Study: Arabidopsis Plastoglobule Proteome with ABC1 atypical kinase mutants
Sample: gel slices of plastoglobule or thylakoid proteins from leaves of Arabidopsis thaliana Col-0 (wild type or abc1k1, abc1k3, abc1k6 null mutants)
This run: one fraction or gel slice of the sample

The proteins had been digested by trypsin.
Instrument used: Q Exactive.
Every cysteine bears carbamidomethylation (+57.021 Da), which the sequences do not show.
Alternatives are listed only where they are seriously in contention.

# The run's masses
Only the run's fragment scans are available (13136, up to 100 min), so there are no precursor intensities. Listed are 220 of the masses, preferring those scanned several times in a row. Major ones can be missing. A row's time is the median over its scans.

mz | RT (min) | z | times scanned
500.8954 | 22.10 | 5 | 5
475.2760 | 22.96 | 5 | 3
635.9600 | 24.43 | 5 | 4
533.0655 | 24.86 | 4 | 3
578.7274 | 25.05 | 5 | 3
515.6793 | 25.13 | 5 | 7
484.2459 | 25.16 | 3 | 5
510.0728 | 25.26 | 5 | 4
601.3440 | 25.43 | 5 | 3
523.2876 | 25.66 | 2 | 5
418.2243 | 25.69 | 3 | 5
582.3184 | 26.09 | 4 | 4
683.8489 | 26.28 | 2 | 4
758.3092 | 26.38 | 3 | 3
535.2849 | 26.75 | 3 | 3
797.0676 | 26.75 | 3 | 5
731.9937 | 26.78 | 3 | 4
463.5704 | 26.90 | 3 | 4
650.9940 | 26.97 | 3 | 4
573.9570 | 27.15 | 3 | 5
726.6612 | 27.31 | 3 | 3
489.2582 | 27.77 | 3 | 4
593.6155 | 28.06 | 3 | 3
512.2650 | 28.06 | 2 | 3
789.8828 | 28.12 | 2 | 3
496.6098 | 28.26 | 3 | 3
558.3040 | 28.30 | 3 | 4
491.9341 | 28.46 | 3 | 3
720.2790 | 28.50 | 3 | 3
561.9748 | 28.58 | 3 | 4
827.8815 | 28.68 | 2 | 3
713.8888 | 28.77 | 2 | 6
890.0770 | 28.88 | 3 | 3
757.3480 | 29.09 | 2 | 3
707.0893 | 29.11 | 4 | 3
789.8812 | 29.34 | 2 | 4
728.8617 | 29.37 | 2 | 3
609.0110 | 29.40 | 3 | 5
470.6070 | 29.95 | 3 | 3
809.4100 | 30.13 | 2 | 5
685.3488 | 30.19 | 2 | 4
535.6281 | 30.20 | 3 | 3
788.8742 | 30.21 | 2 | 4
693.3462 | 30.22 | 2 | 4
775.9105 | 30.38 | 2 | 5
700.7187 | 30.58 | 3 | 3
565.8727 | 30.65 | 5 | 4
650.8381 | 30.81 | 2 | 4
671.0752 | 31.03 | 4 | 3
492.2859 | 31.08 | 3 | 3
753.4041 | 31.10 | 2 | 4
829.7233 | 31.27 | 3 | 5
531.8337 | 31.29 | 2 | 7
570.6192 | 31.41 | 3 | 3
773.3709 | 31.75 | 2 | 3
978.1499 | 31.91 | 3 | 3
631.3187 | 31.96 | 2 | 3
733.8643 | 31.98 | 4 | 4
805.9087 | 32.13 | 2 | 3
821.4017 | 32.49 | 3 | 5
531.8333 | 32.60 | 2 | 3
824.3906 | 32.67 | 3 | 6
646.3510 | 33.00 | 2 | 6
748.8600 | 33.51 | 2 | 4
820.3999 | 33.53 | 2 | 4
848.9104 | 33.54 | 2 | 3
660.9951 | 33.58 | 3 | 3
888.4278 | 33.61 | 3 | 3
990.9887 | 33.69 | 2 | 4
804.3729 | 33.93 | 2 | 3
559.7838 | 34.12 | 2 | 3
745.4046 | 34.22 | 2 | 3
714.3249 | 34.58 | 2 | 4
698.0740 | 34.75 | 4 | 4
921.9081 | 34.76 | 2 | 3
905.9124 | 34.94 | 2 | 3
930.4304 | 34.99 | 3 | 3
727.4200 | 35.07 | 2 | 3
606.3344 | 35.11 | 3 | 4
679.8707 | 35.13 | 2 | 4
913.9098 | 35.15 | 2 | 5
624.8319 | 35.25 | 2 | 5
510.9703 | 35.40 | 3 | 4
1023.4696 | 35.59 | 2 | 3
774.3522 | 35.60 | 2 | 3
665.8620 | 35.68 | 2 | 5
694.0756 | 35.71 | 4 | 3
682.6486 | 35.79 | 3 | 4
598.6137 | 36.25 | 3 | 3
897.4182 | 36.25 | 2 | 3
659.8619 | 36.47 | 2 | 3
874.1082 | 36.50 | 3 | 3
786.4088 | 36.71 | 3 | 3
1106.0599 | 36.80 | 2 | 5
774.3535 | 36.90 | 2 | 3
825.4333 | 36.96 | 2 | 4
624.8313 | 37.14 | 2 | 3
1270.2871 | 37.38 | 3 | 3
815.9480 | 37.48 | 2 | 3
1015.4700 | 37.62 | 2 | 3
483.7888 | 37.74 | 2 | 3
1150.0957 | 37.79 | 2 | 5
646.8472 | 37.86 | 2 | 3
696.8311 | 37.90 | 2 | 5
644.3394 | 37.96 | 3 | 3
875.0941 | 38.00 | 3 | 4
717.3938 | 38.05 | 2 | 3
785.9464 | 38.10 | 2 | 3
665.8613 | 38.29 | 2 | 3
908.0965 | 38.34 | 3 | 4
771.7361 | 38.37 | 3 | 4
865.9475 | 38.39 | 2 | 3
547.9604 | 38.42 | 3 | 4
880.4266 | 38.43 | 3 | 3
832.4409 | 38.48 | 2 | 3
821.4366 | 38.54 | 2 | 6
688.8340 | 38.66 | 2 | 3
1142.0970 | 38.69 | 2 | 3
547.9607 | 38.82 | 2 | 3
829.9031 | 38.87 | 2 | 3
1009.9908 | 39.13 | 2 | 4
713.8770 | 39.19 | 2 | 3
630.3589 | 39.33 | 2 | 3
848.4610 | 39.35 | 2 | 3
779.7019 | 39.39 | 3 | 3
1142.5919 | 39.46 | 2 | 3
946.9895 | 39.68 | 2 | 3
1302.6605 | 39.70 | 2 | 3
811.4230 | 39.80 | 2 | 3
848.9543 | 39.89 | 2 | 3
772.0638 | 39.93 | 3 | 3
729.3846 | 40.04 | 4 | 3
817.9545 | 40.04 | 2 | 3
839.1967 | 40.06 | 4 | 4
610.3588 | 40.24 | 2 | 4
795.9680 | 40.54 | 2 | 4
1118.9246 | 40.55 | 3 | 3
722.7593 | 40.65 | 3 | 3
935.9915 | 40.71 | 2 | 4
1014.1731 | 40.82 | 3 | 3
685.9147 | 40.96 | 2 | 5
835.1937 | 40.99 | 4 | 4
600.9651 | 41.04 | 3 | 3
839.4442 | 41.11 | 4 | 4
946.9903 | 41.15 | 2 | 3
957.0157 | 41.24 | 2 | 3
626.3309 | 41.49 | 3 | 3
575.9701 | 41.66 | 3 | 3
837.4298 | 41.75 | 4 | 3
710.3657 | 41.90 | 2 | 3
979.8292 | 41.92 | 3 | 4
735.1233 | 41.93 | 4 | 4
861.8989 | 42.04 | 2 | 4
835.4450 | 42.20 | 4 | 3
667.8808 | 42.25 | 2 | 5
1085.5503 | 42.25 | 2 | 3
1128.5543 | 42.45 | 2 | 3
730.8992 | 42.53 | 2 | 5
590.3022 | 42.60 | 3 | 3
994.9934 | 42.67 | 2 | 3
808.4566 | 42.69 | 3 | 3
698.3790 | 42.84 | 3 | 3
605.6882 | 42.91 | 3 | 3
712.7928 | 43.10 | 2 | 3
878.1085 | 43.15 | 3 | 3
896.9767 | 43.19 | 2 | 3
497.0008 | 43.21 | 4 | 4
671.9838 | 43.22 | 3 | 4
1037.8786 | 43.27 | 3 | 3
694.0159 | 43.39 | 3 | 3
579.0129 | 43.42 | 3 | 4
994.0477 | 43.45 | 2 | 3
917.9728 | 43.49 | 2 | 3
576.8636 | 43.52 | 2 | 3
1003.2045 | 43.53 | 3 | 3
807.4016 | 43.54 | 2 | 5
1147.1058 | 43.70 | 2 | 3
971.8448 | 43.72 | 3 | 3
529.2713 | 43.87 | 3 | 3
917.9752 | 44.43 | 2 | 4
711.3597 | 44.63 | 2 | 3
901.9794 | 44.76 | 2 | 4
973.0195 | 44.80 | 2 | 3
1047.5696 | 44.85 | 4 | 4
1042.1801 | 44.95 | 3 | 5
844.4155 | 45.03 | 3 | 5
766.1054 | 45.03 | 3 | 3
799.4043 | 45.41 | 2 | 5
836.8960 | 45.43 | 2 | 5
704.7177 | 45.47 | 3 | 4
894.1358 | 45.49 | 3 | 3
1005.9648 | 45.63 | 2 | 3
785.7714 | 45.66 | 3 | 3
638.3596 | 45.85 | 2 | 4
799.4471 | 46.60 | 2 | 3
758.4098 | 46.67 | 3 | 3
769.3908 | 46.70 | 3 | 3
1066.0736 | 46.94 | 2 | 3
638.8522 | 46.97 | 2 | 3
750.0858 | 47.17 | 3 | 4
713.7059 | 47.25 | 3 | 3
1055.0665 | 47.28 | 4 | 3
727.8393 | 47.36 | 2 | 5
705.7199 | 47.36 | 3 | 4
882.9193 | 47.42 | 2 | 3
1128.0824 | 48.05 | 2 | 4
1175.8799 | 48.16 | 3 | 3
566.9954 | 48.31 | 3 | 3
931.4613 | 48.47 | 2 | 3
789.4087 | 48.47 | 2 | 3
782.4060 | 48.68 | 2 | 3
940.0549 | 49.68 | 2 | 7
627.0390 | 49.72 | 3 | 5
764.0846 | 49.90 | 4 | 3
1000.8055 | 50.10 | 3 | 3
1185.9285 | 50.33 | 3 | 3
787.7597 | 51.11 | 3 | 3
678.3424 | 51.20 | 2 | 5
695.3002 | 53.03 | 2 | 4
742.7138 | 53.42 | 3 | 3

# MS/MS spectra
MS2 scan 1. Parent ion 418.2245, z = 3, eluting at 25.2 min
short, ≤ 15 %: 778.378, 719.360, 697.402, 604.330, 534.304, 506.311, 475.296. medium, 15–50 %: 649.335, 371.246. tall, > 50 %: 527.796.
Suggested sequence: RLTYDEIQSK
Chance of being right: 0.90
Protein: Oxygen-evolving enhancer protein 1-1, chloroplastic (PSBO1, P23321) (or a close relative)
Labelled peaks: 371.246 -> b3, 475.296 -> y4, 506.311 -> a4, 534.304 -> b4, 604.330 -> y5, 649.335 -> b5, 719.360 -> y6, 778.378 -> b6

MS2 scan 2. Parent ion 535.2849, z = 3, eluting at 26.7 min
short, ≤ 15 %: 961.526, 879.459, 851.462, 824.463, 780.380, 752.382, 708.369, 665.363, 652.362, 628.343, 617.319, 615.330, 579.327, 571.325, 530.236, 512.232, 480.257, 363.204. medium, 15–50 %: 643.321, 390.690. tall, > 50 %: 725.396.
Suggested sequence: YHASAIHVPGPEVAR
Chance of being right: 0.99
Protein: Nitrilase 1 (NIT1, P32961)
Labelled peaks: 363.204 -> y7++, 390.690 -> b7++, 512.232 -> b5-H2O, 530.236 -> b5, 571.325 -> y5, 615.330 -> a6, 628.343 -> y6, 643.321 -> b6, 652.362 -> y13++, 708.369 -> y7-NH3, 725.396 -> y7, 752.382 -> a7, 780.380 -> b7, 824.463 -> y8, 879.459 -> b8, 961.526 -> y9

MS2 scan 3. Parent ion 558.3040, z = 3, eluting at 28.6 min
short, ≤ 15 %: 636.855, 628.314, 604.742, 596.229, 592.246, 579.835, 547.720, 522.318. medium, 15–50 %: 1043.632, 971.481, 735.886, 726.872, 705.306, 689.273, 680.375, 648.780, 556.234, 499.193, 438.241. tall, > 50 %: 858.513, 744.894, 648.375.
Suggested sequence: AIESNDGKPLPLYQK
Chance of being right: 0.99
Protein: Mitochondrial dicarboxylate/tricarboxylate transporter DTC (DTC, Q9C5M0)
Labelled peaks: 438.241 -> y3, 522.318 -> y9++, 579.835 -> y10++, 636.855 -> y11++, 648.375 -> y5, 680.375 -> y12++, 735.886 -> y13-H2O++, 744.894 -> y13++, 858.513 -> y7, 1043.632 -> y9

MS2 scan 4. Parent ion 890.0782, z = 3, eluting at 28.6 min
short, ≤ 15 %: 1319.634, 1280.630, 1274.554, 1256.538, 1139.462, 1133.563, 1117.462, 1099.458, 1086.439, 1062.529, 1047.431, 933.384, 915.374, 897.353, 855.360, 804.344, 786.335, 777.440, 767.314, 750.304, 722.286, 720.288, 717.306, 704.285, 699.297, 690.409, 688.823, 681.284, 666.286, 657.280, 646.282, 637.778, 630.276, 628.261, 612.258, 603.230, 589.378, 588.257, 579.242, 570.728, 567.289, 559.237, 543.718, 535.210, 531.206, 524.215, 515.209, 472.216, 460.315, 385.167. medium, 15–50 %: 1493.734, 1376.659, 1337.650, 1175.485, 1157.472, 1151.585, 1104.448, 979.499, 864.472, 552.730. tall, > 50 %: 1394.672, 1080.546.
Suggested sequence: SPAESSSASENGAVGGEATDSSTETVIK
Chance of being right: 0.99
Protein: Light-harvesting complex-like protein 3 isotype 2, chloroplastic (LIL3.2, Q6NKS4)
Labelled peaks: 460.315 -> y4, 559.237 -> b6, 567.289 -> y11-H2O++, 628.261 -> b7-H2O, 690.409 -> y6, 699.297 -> b8-H2O, 717.306 -> b8, 777.440 -> y7, 786.335 -> b9-H2O, 804.344 -> b9, 864.472 -> y8, 915.374 -> b10-H2O, 933.384 -> b10, 979.499 -> y9, 1047.431 -> b11, 1062.529 -> y10-H2O, 1080.546 -> y10, 1086.439 -> b12-H2O, 1104.448 -> b12, 1151.585 -> y11, 1157.472 -> b13-H2O, 1175.485 -> b13, 1256.538 -> b14-H2O, 1274.554 -> b14, 1280.630 -> y12, 1319.634 -> y13-H2O, 1337.650 -> y13, 1376.659 -> y14-H2O, 1394.672 -> y14, 1493.734 -> y15

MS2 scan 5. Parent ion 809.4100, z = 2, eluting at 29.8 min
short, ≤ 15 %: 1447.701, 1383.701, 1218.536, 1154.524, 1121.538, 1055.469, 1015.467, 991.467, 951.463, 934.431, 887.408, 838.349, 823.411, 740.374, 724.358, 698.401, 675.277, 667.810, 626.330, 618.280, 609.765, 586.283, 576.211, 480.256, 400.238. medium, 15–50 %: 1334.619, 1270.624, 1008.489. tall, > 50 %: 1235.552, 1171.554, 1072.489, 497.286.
Suggested sequence: VALVYGQM[+15.9949]NEPPGAR
Chance of being right: 0.99
Protein: ATP synthase subunit beta, chloroplastic (atpB, P19366)
Labelled peaks: 400.238 -> y4, 480.256 -> y5-NH3, 497.286 -> y5, 586.283 -> y11-CH4SO++, 609.765 -> y11-NH3++, 618.280 -> y11++, 626.330 -> y6, 667.810 -> y12++, 724.358 -> y13++, 740.374 -> y7, 823.411 -> y8-CH4SO, 887.408 -> y8, 951.463 -> y9-CH4SO, 1008.489 -> y10-CH4SO, 1015.467 -> y9, 1055.469 -> y10-NH3, 1072.489 -> y10, 1121.538 -> b10, 1171.554 -> y11-CH4SO, 1218.536 -> y11-NH3, 1235.552 -> y11, 1270.624 -> y12-CH4SO, 1334.619 -> y12, 1383.701 -> y13-CH4SO, 1447.701 -> y13

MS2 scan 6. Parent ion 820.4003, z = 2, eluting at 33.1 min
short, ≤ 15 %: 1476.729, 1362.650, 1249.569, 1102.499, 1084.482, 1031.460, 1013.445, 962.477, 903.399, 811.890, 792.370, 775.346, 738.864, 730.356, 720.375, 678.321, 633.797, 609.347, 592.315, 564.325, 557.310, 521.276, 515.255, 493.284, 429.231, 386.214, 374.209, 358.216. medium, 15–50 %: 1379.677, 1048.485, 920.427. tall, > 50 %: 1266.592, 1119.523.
Suggested sequence: YPIFAQQNYENPR
Chance of being right: 0.99
Protein: Cytochrome f (petA, P56771)
Labelled peaks: 358.216 -> internal PIF, 374.209 -> b3, 386.214 -> y3, 493.284 -> a4, 515.255 -> y4, 521.276 -> b4, 557.310 -> internal PIFAQ, 592.315 -> b5, 633.797 -> y10++, 678.321 -> y5, 720.375 -> b6, 730.356 -> y12-NH3++, 738.864 -> y12++, 775.346 -> y6-NH3, 792.370 -> y6, 811.890 -> prec-NH3++, 903.399 -> y7-NH3, 920.427 -> y7, 962.477 -> b8, 1031.460 -> y8-NH3, 1048.485 -> y8, 1102.499 -> y9-NH3, 1119.523 -> y9, 1249.569 -> y10-NH3, 1266.592 -> y10, 1362.650 -> y11-NH3, 1379.677 -> y11, 1476.729 -> y12

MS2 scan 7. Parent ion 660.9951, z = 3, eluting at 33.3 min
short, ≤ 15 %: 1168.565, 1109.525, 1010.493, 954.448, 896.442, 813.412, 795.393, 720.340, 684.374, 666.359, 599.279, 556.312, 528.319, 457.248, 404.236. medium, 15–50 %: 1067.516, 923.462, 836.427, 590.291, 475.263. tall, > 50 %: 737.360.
Suggested sequence: TINQVQETGSSVFDATQR
Chance of being right: 0.99
Protein: Calcium sensing receptor, chloroplastic (CAS, Q9FN48)
Labelled peaks: 475.263 -> y4, 528.319 -> a5, 556.312 -> b5, 590.291 -> y5, 666.359 -> b6-H2O, 684.374 -> b6, 720.340 -> y6-NH3, 737.360 -> y6, 813.412 -> b7, 836.427 -> y7, 896.442 -> b8-H2O, 923.462 -> y8, 954.448 -> b9-NH3, 1010.493 -> y9, 1067.516 -> y10, 1168.565 -> y11

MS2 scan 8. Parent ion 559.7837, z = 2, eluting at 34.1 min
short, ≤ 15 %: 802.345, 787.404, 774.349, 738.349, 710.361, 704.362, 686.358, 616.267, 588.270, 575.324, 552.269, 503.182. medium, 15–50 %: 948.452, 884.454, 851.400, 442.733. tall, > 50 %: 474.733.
Suggested sequence: GIPM[+15.9949]EELWK
Chance of being right: 0.99
Protein: Small ribosomal subunit protein uS5c (rps5, P93014)
Labelled peaks: 442.733 -> y7-CH4SO++, 474.733 -> y7++, 503.182 -> internal PM[+15.9949]EE, 575.324 -> y4, 616.267 -> internal PM[+15.9949]EEL, 686.358 -> y5-H2O, 704.362 -> y5, 787.404 -> y6-CH4SO, 802.345 -> internal PM[+15.9949]EELW, 851.400 -> y6, 884.454 -> y7-CH4SO, 948.452 -> y7

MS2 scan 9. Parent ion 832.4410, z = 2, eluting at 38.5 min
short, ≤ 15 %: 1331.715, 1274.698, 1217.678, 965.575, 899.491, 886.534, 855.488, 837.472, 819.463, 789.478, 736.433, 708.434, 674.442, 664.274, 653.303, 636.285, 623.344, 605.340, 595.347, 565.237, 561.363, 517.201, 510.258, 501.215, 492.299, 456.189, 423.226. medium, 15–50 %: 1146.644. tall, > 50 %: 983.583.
Suggested sequence: FANGGAYPPDLSLITK
Chance of being right: 0.99
Protein: Cytochrome c1 1, heme protein, mitochondrial (CYC1-1, Q9LK29)
Labelled peaks: 423.226 -> internal PPDL, 492.299 -> y9++, 501.215 -> b6-NH3, 510.258 -> internal PPDLS, 561.363 -> y5, 623.344 -> internal PPDLSL, 664.274 -> b7-NH3, 674.442 -> y6, 789.478 -> y7, 886.534 -> y8, 965.575 -> y9-H2O, 983.583 -> y9, 1146.644 -> y10, 1217.678 -> y11, 1274.698 -> y12, 1331.715 -> y13

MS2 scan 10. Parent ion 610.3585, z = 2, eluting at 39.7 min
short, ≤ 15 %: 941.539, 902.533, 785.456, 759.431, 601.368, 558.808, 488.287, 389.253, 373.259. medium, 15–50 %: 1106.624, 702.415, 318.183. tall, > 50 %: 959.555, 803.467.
Suggested sequence: LFGVTTLDVVR
Chance of being right: 0.99
Protein: Malate dehydrogenase 1, mitochondrial (At1g53240, Q9ZP06) (or a close relative)
Labelled peaks: 318.183 -> b3, 373.259 -> y3, 488.287 -> y4, 601.368 -> y5, 702.415 -> y6, 785.456 -> y7-H2O, 803.467 -> y7, 902.533 -> y8, 941.539 -> y9-H2O, 959.555 -> y9, 1106.624 -> y10

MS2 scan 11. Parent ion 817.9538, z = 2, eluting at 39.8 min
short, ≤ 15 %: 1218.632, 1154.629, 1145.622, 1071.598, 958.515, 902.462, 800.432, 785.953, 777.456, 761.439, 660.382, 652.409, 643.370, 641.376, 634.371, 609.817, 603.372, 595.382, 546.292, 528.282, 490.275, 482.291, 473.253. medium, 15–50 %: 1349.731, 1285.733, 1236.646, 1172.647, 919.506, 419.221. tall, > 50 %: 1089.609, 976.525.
Suggested sequence: ATIIM[+15.9949]LGTGTGIAPFR
Chance of being right: 0.99
Protein: Ferredoxin--NADP reductase, leaf isozyme 1, chloroplastic (LFNR1, Q9FKW6)
Labelled peaks: 473.253 -> y4-NH3, 490.275 -> y4, 528.282 -> b5-H2O, 546.292 -> b5, 595.382 -> b6-CH4SO, 603.372 -> y5, 609.817 -> y12-H2O++, 641.376 -> b6-H2O, 652.409 -> b7-CH4SO, 660.382 -> y6, 761.439 -> y7, 785.953 -> prec-CH4SO++, 800.432 -> y8-H2O, 902.462 -> y9-NH3, 919.506 -> y9, 958.515 -> y10-H2O, 976.525 -> y10, 1071.598 -> y11-H2O, 1089.609 -> y11, 1145.622 -> b12, 1172.647 -> y12-CH4SO, 1218.632 -> y12-H2O, 1236.646 -> y12, 1285.733 -> y13-CH4SO, 1349.731 -> y13

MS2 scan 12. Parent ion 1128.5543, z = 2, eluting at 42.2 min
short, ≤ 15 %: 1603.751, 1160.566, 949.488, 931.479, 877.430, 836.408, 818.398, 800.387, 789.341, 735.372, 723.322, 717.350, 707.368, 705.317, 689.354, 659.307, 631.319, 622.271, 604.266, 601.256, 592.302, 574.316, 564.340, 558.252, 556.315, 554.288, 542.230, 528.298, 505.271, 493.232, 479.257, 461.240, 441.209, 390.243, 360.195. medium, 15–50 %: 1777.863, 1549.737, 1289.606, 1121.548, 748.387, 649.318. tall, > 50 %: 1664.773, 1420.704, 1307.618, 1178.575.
Suggested sequence: LTYTLDEIEGPFEVGSDGSVK
Chance of being right: 0.99
Protein: Oxygen-evolving enhancer protein 1-2, chloroplastic (PSBO2, Q9S841)
Labelled peaks: 360.195 -> b3-H2O, 390.243 -> y4, 461.240 -> b4-H2O, 479.257 -> b4, 493.232 -> internal YTLD, 505.271 -> y5, 574.316 -> b5-H2O, 592.302 -> y6, 631.319 -> y7-H2O, 649.318 -> y7, 689.354 -> b6-H2O, 707.368 -> b6, 748.387 -> y8, 818.398 -> b7-H2O, 836.408 -> b7, 877.430 -> y9, 931.479 -> b8-H2O, 949.488 -> b8, 1121.548 -> y11, 1160.566 -> y12-H2O, 1178.575 -> y12, 1289.606 -> y13-H2O, 1307.618 -> y13, 1420.704 -> y14, 1549.737 -> y15, 1664.773 -> y16, 1777.863 -> y17

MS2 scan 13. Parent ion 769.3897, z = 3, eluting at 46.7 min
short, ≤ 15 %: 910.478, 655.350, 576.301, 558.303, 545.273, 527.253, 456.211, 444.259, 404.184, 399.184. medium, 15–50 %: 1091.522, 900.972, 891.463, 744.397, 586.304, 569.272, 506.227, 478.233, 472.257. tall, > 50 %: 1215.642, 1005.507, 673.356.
Suggested sequence: GEVGYPGGIFNPLNFAPTQEAK
Chance of being right: 0.90
Protein: Chlorophyll a-b binding protein 4, chloroplastic (LHCA4, P27521)
Labelled peaks: 456.211 -> internal PTQE, 472.257 -> internal IFNP, 478.233 -> a5, 506.227 -> b5, 527.253 -> internal PTQEA, 576.301 -> y5, 586.304 -> internal PGGIFN, 655.350 -> y6-H2O, 673.356 -> y6, 744.397 -> y7, 891.463 -> y8, 900.972 -> y17++, 1005.507 -> y9, 1091.522 -> b11, 1215.642 -> y11

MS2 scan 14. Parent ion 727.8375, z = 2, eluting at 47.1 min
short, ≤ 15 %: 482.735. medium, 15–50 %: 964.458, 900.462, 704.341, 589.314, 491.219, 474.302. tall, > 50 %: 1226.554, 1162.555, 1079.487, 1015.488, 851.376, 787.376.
Suggested sequence: DLFDIM[+15.9949]DDWLR
Chance of being right: 0.99
Protein: Photosystem II D2 protein (psbD, P56761)
Labelled peaks: 482.735 -> y7++, 491.219 -> b4, 589.314 -> y4, 704.341 -> y5, 787.376 -> y6-CH4SO, 851.376 -> y6, 900.462 -> y7-CH4SO, 964.458 -> y7, 1015.488 -> y8-CH4SO, 1079.487 -> y8, 1162.555 -> y9-CH4SO, 1226.554 -> y9

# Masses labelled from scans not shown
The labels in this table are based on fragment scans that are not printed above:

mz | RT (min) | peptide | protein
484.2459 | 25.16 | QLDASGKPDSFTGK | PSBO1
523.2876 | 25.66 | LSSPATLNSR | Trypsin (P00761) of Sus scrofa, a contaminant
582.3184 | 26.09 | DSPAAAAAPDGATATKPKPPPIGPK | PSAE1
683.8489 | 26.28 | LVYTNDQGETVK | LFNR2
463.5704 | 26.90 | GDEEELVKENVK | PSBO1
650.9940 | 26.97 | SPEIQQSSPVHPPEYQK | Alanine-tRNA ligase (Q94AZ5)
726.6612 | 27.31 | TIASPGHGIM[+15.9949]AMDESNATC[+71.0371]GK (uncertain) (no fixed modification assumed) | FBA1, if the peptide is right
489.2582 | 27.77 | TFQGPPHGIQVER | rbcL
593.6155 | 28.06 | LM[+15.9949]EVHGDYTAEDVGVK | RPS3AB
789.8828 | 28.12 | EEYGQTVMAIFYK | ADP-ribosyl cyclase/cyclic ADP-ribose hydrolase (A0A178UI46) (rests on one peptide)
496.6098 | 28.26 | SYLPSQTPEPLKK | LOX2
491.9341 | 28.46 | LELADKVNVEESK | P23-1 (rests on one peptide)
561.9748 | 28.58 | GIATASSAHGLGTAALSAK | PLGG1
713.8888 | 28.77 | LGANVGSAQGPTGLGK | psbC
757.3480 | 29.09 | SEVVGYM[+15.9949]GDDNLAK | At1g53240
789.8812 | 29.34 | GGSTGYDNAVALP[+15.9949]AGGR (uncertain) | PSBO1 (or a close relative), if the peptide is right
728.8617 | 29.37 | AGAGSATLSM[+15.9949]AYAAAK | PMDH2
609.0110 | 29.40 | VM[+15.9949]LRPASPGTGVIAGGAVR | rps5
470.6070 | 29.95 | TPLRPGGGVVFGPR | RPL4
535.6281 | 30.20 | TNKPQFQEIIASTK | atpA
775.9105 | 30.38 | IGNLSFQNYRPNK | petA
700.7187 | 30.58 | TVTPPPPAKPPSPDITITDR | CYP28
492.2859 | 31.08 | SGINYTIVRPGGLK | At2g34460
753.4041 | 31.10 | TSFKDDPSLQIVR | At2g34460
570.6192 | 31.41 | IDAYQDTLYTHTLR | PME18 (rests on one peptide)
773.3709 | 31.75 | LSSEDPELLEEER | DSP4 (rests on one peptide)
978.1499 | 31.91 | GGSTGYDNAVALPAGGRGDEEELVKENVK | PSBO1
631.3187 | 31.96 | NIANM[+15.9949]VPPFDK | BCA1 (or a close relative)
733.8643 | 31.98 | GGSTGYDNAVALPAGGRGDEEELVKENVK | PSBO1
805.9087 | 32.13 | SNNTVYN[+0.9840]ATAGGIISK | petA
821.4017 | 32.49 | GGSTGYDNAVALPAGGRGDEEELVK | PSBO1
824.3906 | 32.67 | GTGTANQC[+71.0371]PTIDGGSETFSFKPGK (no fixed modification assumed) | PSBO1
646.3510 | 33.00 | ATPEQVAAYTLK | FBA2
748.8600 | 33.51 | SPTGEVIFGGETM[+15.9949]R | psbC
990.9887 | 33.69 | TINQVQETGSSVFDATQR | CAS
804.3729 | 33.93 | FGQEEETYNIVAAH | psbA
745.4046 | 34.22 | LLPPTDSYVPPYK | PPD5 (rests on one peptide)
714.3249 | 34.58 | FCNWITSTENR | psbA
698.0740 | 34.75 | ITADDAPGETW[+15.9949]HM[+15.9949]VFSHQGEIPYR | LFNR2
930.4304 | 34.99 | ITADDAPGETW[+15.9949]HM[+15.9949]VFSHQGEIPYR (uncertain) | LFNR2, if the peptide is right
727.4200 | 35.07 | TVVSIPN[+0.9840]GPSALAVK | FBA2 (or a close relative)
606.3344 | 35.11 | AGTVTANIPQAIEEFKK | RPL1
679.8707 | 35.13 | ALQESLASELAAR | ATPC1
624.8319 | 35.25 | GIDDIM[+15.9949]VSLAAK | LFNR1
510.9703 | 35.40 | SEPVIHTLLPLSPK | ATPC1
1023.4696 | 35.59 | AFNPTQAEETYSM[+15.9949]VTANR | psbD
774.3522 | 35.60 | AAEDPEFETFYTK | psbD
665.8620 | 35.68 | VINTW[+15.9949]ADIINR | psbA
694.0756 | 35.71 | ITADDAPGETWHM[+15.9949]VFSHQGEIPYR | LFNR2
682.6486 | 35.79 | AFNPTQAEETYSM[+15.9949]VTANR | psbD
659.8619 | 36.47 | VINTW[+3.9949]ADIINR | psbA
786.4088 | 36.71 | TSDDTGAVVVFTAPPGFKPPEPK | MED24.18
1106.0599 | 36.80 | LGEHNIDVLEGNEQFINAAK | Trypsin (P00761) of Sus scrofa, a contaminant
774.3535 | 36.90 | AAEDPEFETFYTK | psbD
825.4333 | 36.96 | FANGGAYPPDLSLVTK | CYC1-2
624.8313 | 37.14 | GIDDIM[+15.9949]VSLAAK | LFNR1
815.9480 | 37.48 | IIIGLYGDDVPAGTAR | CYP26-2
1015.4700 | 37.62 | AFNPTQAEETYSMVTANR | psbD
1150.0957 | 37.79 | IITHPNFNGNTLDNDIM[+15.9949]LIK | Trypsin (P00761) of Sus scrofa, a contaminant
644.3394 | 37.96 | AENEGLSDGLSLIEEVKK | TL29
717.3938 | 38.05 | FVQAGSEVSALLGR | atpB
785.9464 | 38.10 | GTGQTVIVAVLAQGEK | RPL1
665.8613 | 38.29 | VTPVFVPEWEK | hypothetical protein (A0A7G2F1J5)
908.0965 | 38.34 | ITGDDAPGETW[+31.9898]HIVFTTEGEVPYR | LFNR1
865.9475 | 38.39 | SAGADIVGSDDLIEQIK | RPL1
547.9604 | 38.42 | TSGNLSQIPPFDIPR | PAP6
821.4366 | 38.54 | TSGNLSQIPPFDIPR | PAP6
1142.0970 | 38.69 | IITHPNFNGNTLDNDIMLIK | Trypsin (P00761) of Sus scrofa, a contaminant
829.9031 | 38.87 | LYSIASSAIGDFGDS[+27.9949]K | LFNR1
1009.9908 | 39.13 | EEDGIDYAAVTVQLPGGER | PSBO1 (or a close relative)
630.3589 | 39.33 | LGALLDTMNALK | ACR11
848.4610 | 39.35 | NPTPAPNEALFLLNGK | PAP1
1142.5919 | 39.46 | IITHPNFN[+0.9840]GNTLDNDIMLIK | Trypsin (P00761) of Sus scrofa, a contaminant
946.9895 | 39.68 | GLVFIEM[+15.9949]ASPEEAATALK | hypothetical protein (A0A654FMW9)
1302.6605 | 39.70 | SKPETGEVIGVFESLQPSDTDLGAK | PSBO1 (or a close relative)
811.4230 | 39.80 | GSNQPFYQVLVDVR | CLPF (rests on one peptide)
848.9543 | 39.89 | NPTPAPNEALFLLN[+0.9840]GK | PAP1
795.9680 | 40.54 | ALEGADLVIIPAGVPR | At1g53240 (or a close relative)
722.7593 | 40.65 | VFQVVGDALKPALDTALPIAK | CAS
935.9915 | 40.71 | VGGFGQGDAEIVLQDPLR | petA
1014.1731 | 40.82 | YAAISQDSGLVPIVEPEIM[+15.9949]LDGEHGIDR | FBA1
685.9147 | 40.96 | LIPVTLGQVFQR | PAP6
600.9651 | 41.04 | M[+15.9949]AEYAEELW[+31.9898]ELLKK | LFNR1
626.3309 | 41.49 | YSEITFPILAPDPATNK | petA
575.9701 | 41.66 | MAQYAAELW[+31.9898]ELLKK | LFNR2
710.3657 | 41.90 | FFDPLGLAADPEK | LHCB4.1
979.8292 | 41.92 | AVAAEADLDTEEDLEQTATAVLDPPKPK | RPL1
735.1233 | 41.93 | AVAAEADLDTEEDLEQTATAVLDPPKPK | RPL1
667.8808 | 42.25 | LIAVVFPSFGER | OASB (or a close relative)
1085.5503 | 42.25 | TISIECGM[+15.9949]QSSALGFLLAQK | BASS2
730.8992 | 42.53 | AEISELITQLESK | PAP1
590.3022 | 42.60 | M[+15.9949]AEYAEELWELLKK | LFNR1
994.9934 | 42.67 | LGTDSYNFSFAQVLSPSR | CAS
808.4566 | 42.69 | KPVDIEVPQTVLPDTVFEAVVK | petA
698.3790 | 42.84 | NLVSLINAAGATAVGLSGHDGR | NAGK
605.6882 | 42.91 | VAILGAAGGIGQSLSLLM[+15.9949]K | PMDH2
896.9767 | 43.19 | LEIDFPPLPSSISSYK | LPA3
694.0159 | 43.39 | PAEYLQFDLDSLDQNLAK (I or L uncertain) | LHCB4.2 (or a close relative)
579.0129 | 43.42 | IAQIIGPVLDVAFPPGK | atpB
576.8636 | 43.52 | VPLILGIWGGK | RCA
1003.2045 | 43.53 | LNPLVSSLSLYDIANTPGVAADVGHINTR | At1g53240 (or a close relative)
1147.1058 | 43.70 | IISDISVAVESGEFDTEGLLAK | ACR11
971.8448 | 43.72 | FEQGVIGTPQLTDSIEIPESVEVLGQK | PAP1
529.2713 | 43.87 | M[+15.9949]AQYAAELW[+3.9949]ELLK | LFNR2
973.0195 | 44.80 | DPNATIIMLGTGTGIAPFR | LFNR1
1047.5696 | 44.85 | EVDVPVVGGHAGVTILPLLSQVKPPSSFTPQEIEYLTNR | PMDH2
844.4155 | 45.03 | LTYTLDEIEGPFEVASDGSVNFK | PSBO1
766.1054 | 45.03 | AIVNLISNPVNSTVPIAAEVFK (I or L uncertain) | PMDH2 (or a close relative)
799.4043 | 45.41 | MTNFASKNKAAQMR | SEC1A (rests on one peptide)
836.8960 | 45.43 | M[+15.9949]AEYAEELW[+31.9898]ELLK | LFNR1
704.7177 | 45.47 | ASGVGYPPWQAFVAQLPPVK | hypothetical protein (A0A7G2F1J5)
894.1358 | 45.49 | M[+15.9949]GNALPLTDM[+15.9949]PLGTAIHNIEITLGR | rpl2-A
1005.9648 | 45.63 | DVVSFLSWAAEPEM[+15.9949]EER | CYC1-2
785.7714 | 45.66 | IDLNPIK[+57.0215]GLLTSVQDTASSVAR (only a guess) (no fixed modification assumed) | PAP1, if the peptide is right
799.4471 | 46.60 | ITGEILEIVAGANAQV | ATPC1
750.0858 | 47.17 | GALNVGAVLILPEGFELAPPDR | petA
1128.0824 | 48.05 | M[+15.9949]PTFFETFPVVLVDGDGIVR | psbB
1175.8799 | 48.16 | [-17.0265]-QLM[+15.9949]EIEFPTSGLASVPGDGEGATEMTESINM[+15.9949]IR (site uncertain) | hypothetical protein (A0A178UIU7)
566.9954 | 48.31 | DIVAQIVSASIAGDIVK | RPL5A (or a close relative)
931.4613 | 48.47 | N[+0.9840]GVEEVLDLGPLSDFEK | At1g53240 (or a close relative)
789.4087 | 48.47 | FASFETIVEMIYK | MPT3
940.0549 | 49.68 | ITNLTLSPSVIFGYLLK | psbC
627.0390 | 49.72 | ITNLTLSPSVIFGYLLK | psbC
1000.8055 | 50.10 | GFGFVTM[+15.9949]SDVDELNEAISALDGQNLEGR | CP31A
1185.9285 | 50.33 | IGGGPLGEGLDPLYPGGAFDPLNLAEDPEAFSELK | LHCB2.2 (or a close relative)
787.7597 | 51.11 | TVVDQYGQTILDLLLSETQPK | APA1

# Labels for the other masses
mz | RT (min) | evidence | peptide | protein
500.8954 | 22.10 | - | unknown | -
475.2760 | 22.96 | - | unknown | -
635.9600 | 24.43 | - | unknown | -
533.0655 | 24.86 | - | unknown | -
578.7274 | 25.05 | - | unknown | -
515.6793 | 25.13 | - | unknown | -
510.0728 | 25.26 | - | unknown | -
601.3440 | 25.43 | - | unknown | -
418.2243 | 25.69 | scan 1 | RLTYDEIQSK | PSBO1 (or a close relative)
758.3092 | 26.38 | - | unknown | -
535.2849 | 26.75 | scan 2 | YHASAIHVPGPEVAR | NIT1
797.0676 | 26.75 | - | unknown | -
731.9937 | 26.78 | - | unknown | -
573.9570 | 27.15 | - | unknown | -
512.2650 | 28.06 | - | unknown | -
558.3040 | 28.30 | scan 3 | AIESNDGKPLPLYQK | DTC
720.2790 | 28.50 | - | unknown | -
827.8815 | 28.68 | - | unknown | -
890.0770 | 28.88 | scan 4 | SPAESSSASENGAVGGEATDSSTETVIK | LIL3.2
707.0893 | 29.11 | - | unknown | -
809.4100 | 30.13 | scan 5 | VALVYGQM[+15.9949]NEPPGAR | atpB
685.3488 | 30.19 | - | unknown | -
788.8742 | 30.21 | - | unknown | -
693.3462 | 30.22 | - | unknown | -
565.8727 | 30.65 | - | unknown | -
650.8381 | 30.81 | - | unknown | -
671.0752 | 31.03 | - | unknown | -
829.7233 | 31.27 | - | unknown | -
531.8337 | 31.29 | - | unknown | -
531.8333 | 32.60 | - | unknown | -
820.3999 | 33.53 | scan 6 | YPIFAQQNYENPR | petA
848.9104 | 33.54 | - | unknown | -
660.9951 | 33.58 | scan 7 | TINQVQETGSSVFDATQR | CAS
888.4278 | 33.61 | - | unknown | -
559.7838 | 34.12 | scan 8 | GIPM[+15.9949]EELWK | rps5
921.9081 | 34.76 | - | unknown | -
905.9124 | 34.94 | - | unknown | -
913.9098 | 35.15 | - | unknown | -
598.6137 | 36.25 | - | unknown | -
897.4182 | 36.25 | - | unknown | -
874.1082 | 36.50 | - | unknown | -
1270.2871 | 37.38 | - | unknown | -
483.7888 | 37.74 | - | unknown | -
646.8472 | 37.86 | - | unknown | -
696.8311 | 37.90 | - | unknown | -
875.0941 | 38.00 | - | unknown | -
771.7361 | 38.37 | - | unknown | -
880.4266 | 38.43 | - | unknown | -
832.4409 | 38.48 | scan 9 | FANGGAYPPDLSLITK | CYC1-1
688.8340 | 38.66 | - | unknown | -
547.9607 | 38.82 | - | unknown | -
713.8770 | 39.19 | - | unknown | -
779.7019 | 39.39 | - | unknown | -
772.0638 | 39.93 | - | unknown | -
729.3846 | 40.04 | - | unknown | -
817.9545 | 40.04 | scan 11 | ATIIM[+15.9949]LGTGTGIAPFR | LFNR1
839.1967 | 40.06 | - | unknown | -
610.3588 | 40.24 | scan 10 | LFGVTTLDVVR | At1g53240 (or a close relative)
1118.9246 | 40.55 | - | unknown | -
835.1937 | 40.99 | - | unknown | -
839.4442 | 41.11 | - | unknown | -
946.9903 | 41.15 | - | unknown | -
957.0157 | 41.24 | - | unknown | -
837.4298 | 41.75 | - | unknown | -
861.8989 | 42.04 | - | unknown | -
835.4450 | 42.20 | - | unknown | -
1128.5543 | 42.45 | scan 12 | LTYTLDEIEGPFEVGSDGSVK | PSBO2
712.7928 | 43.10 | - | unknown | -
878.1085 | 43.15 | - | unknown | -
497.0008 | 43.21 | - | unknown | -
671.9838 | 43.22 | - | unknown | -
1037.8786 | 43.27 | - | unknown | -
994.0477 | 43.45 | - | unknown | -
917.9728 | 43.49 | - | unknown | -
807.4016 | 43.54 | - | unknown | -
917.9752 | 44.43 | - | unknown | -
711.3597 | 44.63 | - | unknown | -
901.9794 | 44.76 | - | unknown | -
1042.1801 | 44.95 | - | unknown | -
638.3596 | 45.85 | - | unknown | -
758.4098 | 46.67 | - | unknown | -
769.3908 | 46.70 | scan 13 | GEVGYPGGIFNPLNFAPTQEAK | LHCA4
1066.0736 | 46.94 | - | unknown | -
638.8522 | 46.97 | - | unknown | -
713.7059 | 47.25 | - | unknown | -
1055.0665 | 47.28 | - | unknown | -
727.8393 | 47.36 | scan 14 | DLFDIM[+15.9949]DDWLR | psbD
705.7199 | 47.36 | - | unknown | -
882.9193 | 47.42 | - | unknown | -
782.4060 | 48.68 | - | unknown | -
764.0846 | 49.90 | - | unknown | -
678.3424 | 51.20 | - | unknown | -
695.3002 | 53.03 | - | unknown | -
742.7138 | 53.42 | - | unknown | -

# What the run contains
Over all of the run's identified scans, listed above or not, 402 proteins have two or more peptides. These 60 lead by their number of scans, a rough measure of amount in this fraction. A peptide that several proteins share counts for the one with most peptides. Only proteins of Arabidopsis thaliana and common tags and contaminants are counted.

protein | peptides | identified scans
Trypsin (P00761, Sus scrofa), a common contaminant | 19 | 418
Cytochrome f (petA, P56771) | 41 | 307
Oxygen-evolving enhancer protein 1-1, chloroplastic (PSBO1, P23321) | 51 | 275
Ferredoxin--NADP reductase, leaf isozyme 1, chloroplastic (LFNR1, Q9FKW6) | 39 | 275
Photosystem II protein D1 (psbA, P83755) | 13 | 228
Ferredoxin--NADP reductase, leaf isozyme 2, chloroplastic (LFNR2, Q8W493) | 29 | 155
Photosystem II D2 protein (psbD, P56761) | 12 | 72
Malate dehydrogenase 2, peroxisomal (PMDH2, Q9ZP05) | 21 | 71
Photosystem II CP43 reaction center protein (psbC, P56778) | 16 | 68
Photosystem II CP47 reaction center protein (psbB, P56777) | 15 | 66
Malate dehydrogenase 1, mitochondrial (At1g53240, Q9ZP06) | 18 | 62
ATP synthase subunit beta, chloroplastic (atpB, P19366) | 18 | 57
Fructose-bisphosphate aldolase 2, chloroplastic (FBA2, Q944G9) | 18 | 53
Cysteine synthase, chloroplastic/chromoplastic (OASB, P47999) | 19 | 51
Large ribosomal subunit protein uL1c (RPL1, Q9LY66) | 18 | 50
Plastid-lipid-associated protein 6, chloroplastic (PAP6, Q9LW57) | 14 | 50
Calcium sensing receptor, chloroplastic (CAS, Q9FN48) | 14 | 47
Ribulose bisphosphate carboxylase/oxygenase activase, chloroplastic (RCA, P10896) | 16 | 45
Ribulose bisphosphate carboxylase large chain (rbcL, O03042) | 18 | 41
Probable plastid-lipid-associated protein 1, chloroplastic (PAP1, O81439) | 12 | 41
ATP synthase subunit alpha, chloroplastic (atpA, P56757) | 19 | 40
2-methyl-6-phytyl-1,4-hydroquinone methyltransferase, chloroplastic (VTE3, Q9LY74) | 15 | 37
Phosphoglycolate phosphatase 1B, chloroplastic (PGLP1B, P0DKC4) | 14 | 37
Thylakoid lumenal 29 kDa protein, chloroplastic (TL29, P82281) | 13 | 31
31 kDa ribonucleoprotein, chloroplastic (CP31A, Q04836) | 6 | 29
Nitrilase 1 (NIT1, P32961) | 14 | 28
ATP synthase gamma chain 1, chloroplastic (ATPC1, Q01908) | 10 | 28
Membrane-associated protein VIPP1, chloroplastic (VIPP1, O80796) | 11 | 27
Probable plastid-lipid-associated protein 2, chloroplastic (PAP2, O49629) | 11 | 27
Thiamine thiazole synthase, chloroplastic (THI1, Q38814) | 8 | 26
Phosphoglycerate kinase 1, chloroplastic (PGK1, Q9LD57) | 16 | 24
Uncharacterized protein At2g34460, chloroplastic (At2g34460, Q8H124) | 10 | 24
Small ribosomal subunit protein uS5c (rps5, P93014) | 7 | 24
Protein LPA3 (LPA3, Q8H0W0) | 12 | 23
Thioredoxin family protein (MED24.18, Q940I2) | 9 | 23
Fructose-bisphosphate aldolase 1, chloroplastic (FBA1, Q9SJU4) | 6 | 22
Malate dehydrogenase, chloroplastic (At3g47520, Q9SN86) | 11 | 21
Cytochrome c1 2, heme protein, mitochondrial (CYC1-2, Q9FKS5) | 7 | 21
PGR5-like protein 1A, chloroplastic (PGRL1A, Q8H112) | 12 | 20
Light-harvesting complex-like protein 3 isotype 2, chloroplastic (LIL3.2, Q6NKS4) | 10 | 20
Prohibitin-2, mitochondrial (PHB2, Q9ZNT7) | 7 | 20
Lipoxygenase 2, chloroplastic (LOX2, P38418) | 12 | 19
L-ascorbate peroxidase T, chloroplastic (APXT, Q42593) | 10 | 18
Chlorophyll a-b binding protein CP26, chloroplastic (LHCB5, Q9XF89) | 9 | 18
Mitochondrial dicarboxylate/tricarboxylate transporter DTC (DTC, Q9C5M0) | 8 | 18
Beta carbonic anhydrase 1, chloroplastic (BCA1, P27140) | 8 | 18
Mitochondrial phosphate carrier protein 3, mitochondrial (MPT3, Q9FMU6) | 7 | 18
Glyceraldehyde-3-phosphate dehydrogenase GAPA1, chloroplastic (GAPA1, P25856) | 10 | 17
Red chlorophyll catabolite reductase, chloroplastic (RCCR, Q8LDU4) | 10 | 17
NADPH-dependent alkenal/one oxidoreductase, chloroplastic (AOR, Q9ZUC1) | 9 | 17
Soluble inorganic pyrophosphatase 6, chloroplastic (PPA6, Q9LXC9) | 8 | 17
Chlorophyll a-b binding protein CP29.2, chloroplastic (LHCB4.2, Q9XF88) | 7 | 17
Large ribosomal subunit protein uL18z (RPL5A, Q8LBI1) | 10 | 16
Large ribosomal subunit protein uL2cz/uL2cy (rpl2-A, P56791) | 8 | 16
Protein MET1, chloroplastic (MET1, Q94BS2) | 8 | 16
NADH--cytochrome b5 reductase 1 (CBR1, Q9ZNT1) | 7 | 16
Elongation factor Tu, chloroplastic (TUFA, P17745) | 10 | 15
hypothetical protein (At1g52510, A0A178W824) | 10 | 15
L-ascorbate peroxidase S, chloroplastic/mitochondrial (APXS, Q42592) | 9 | 15
Aspartic proteinase A1 (APA1, O65390) | 8 | 15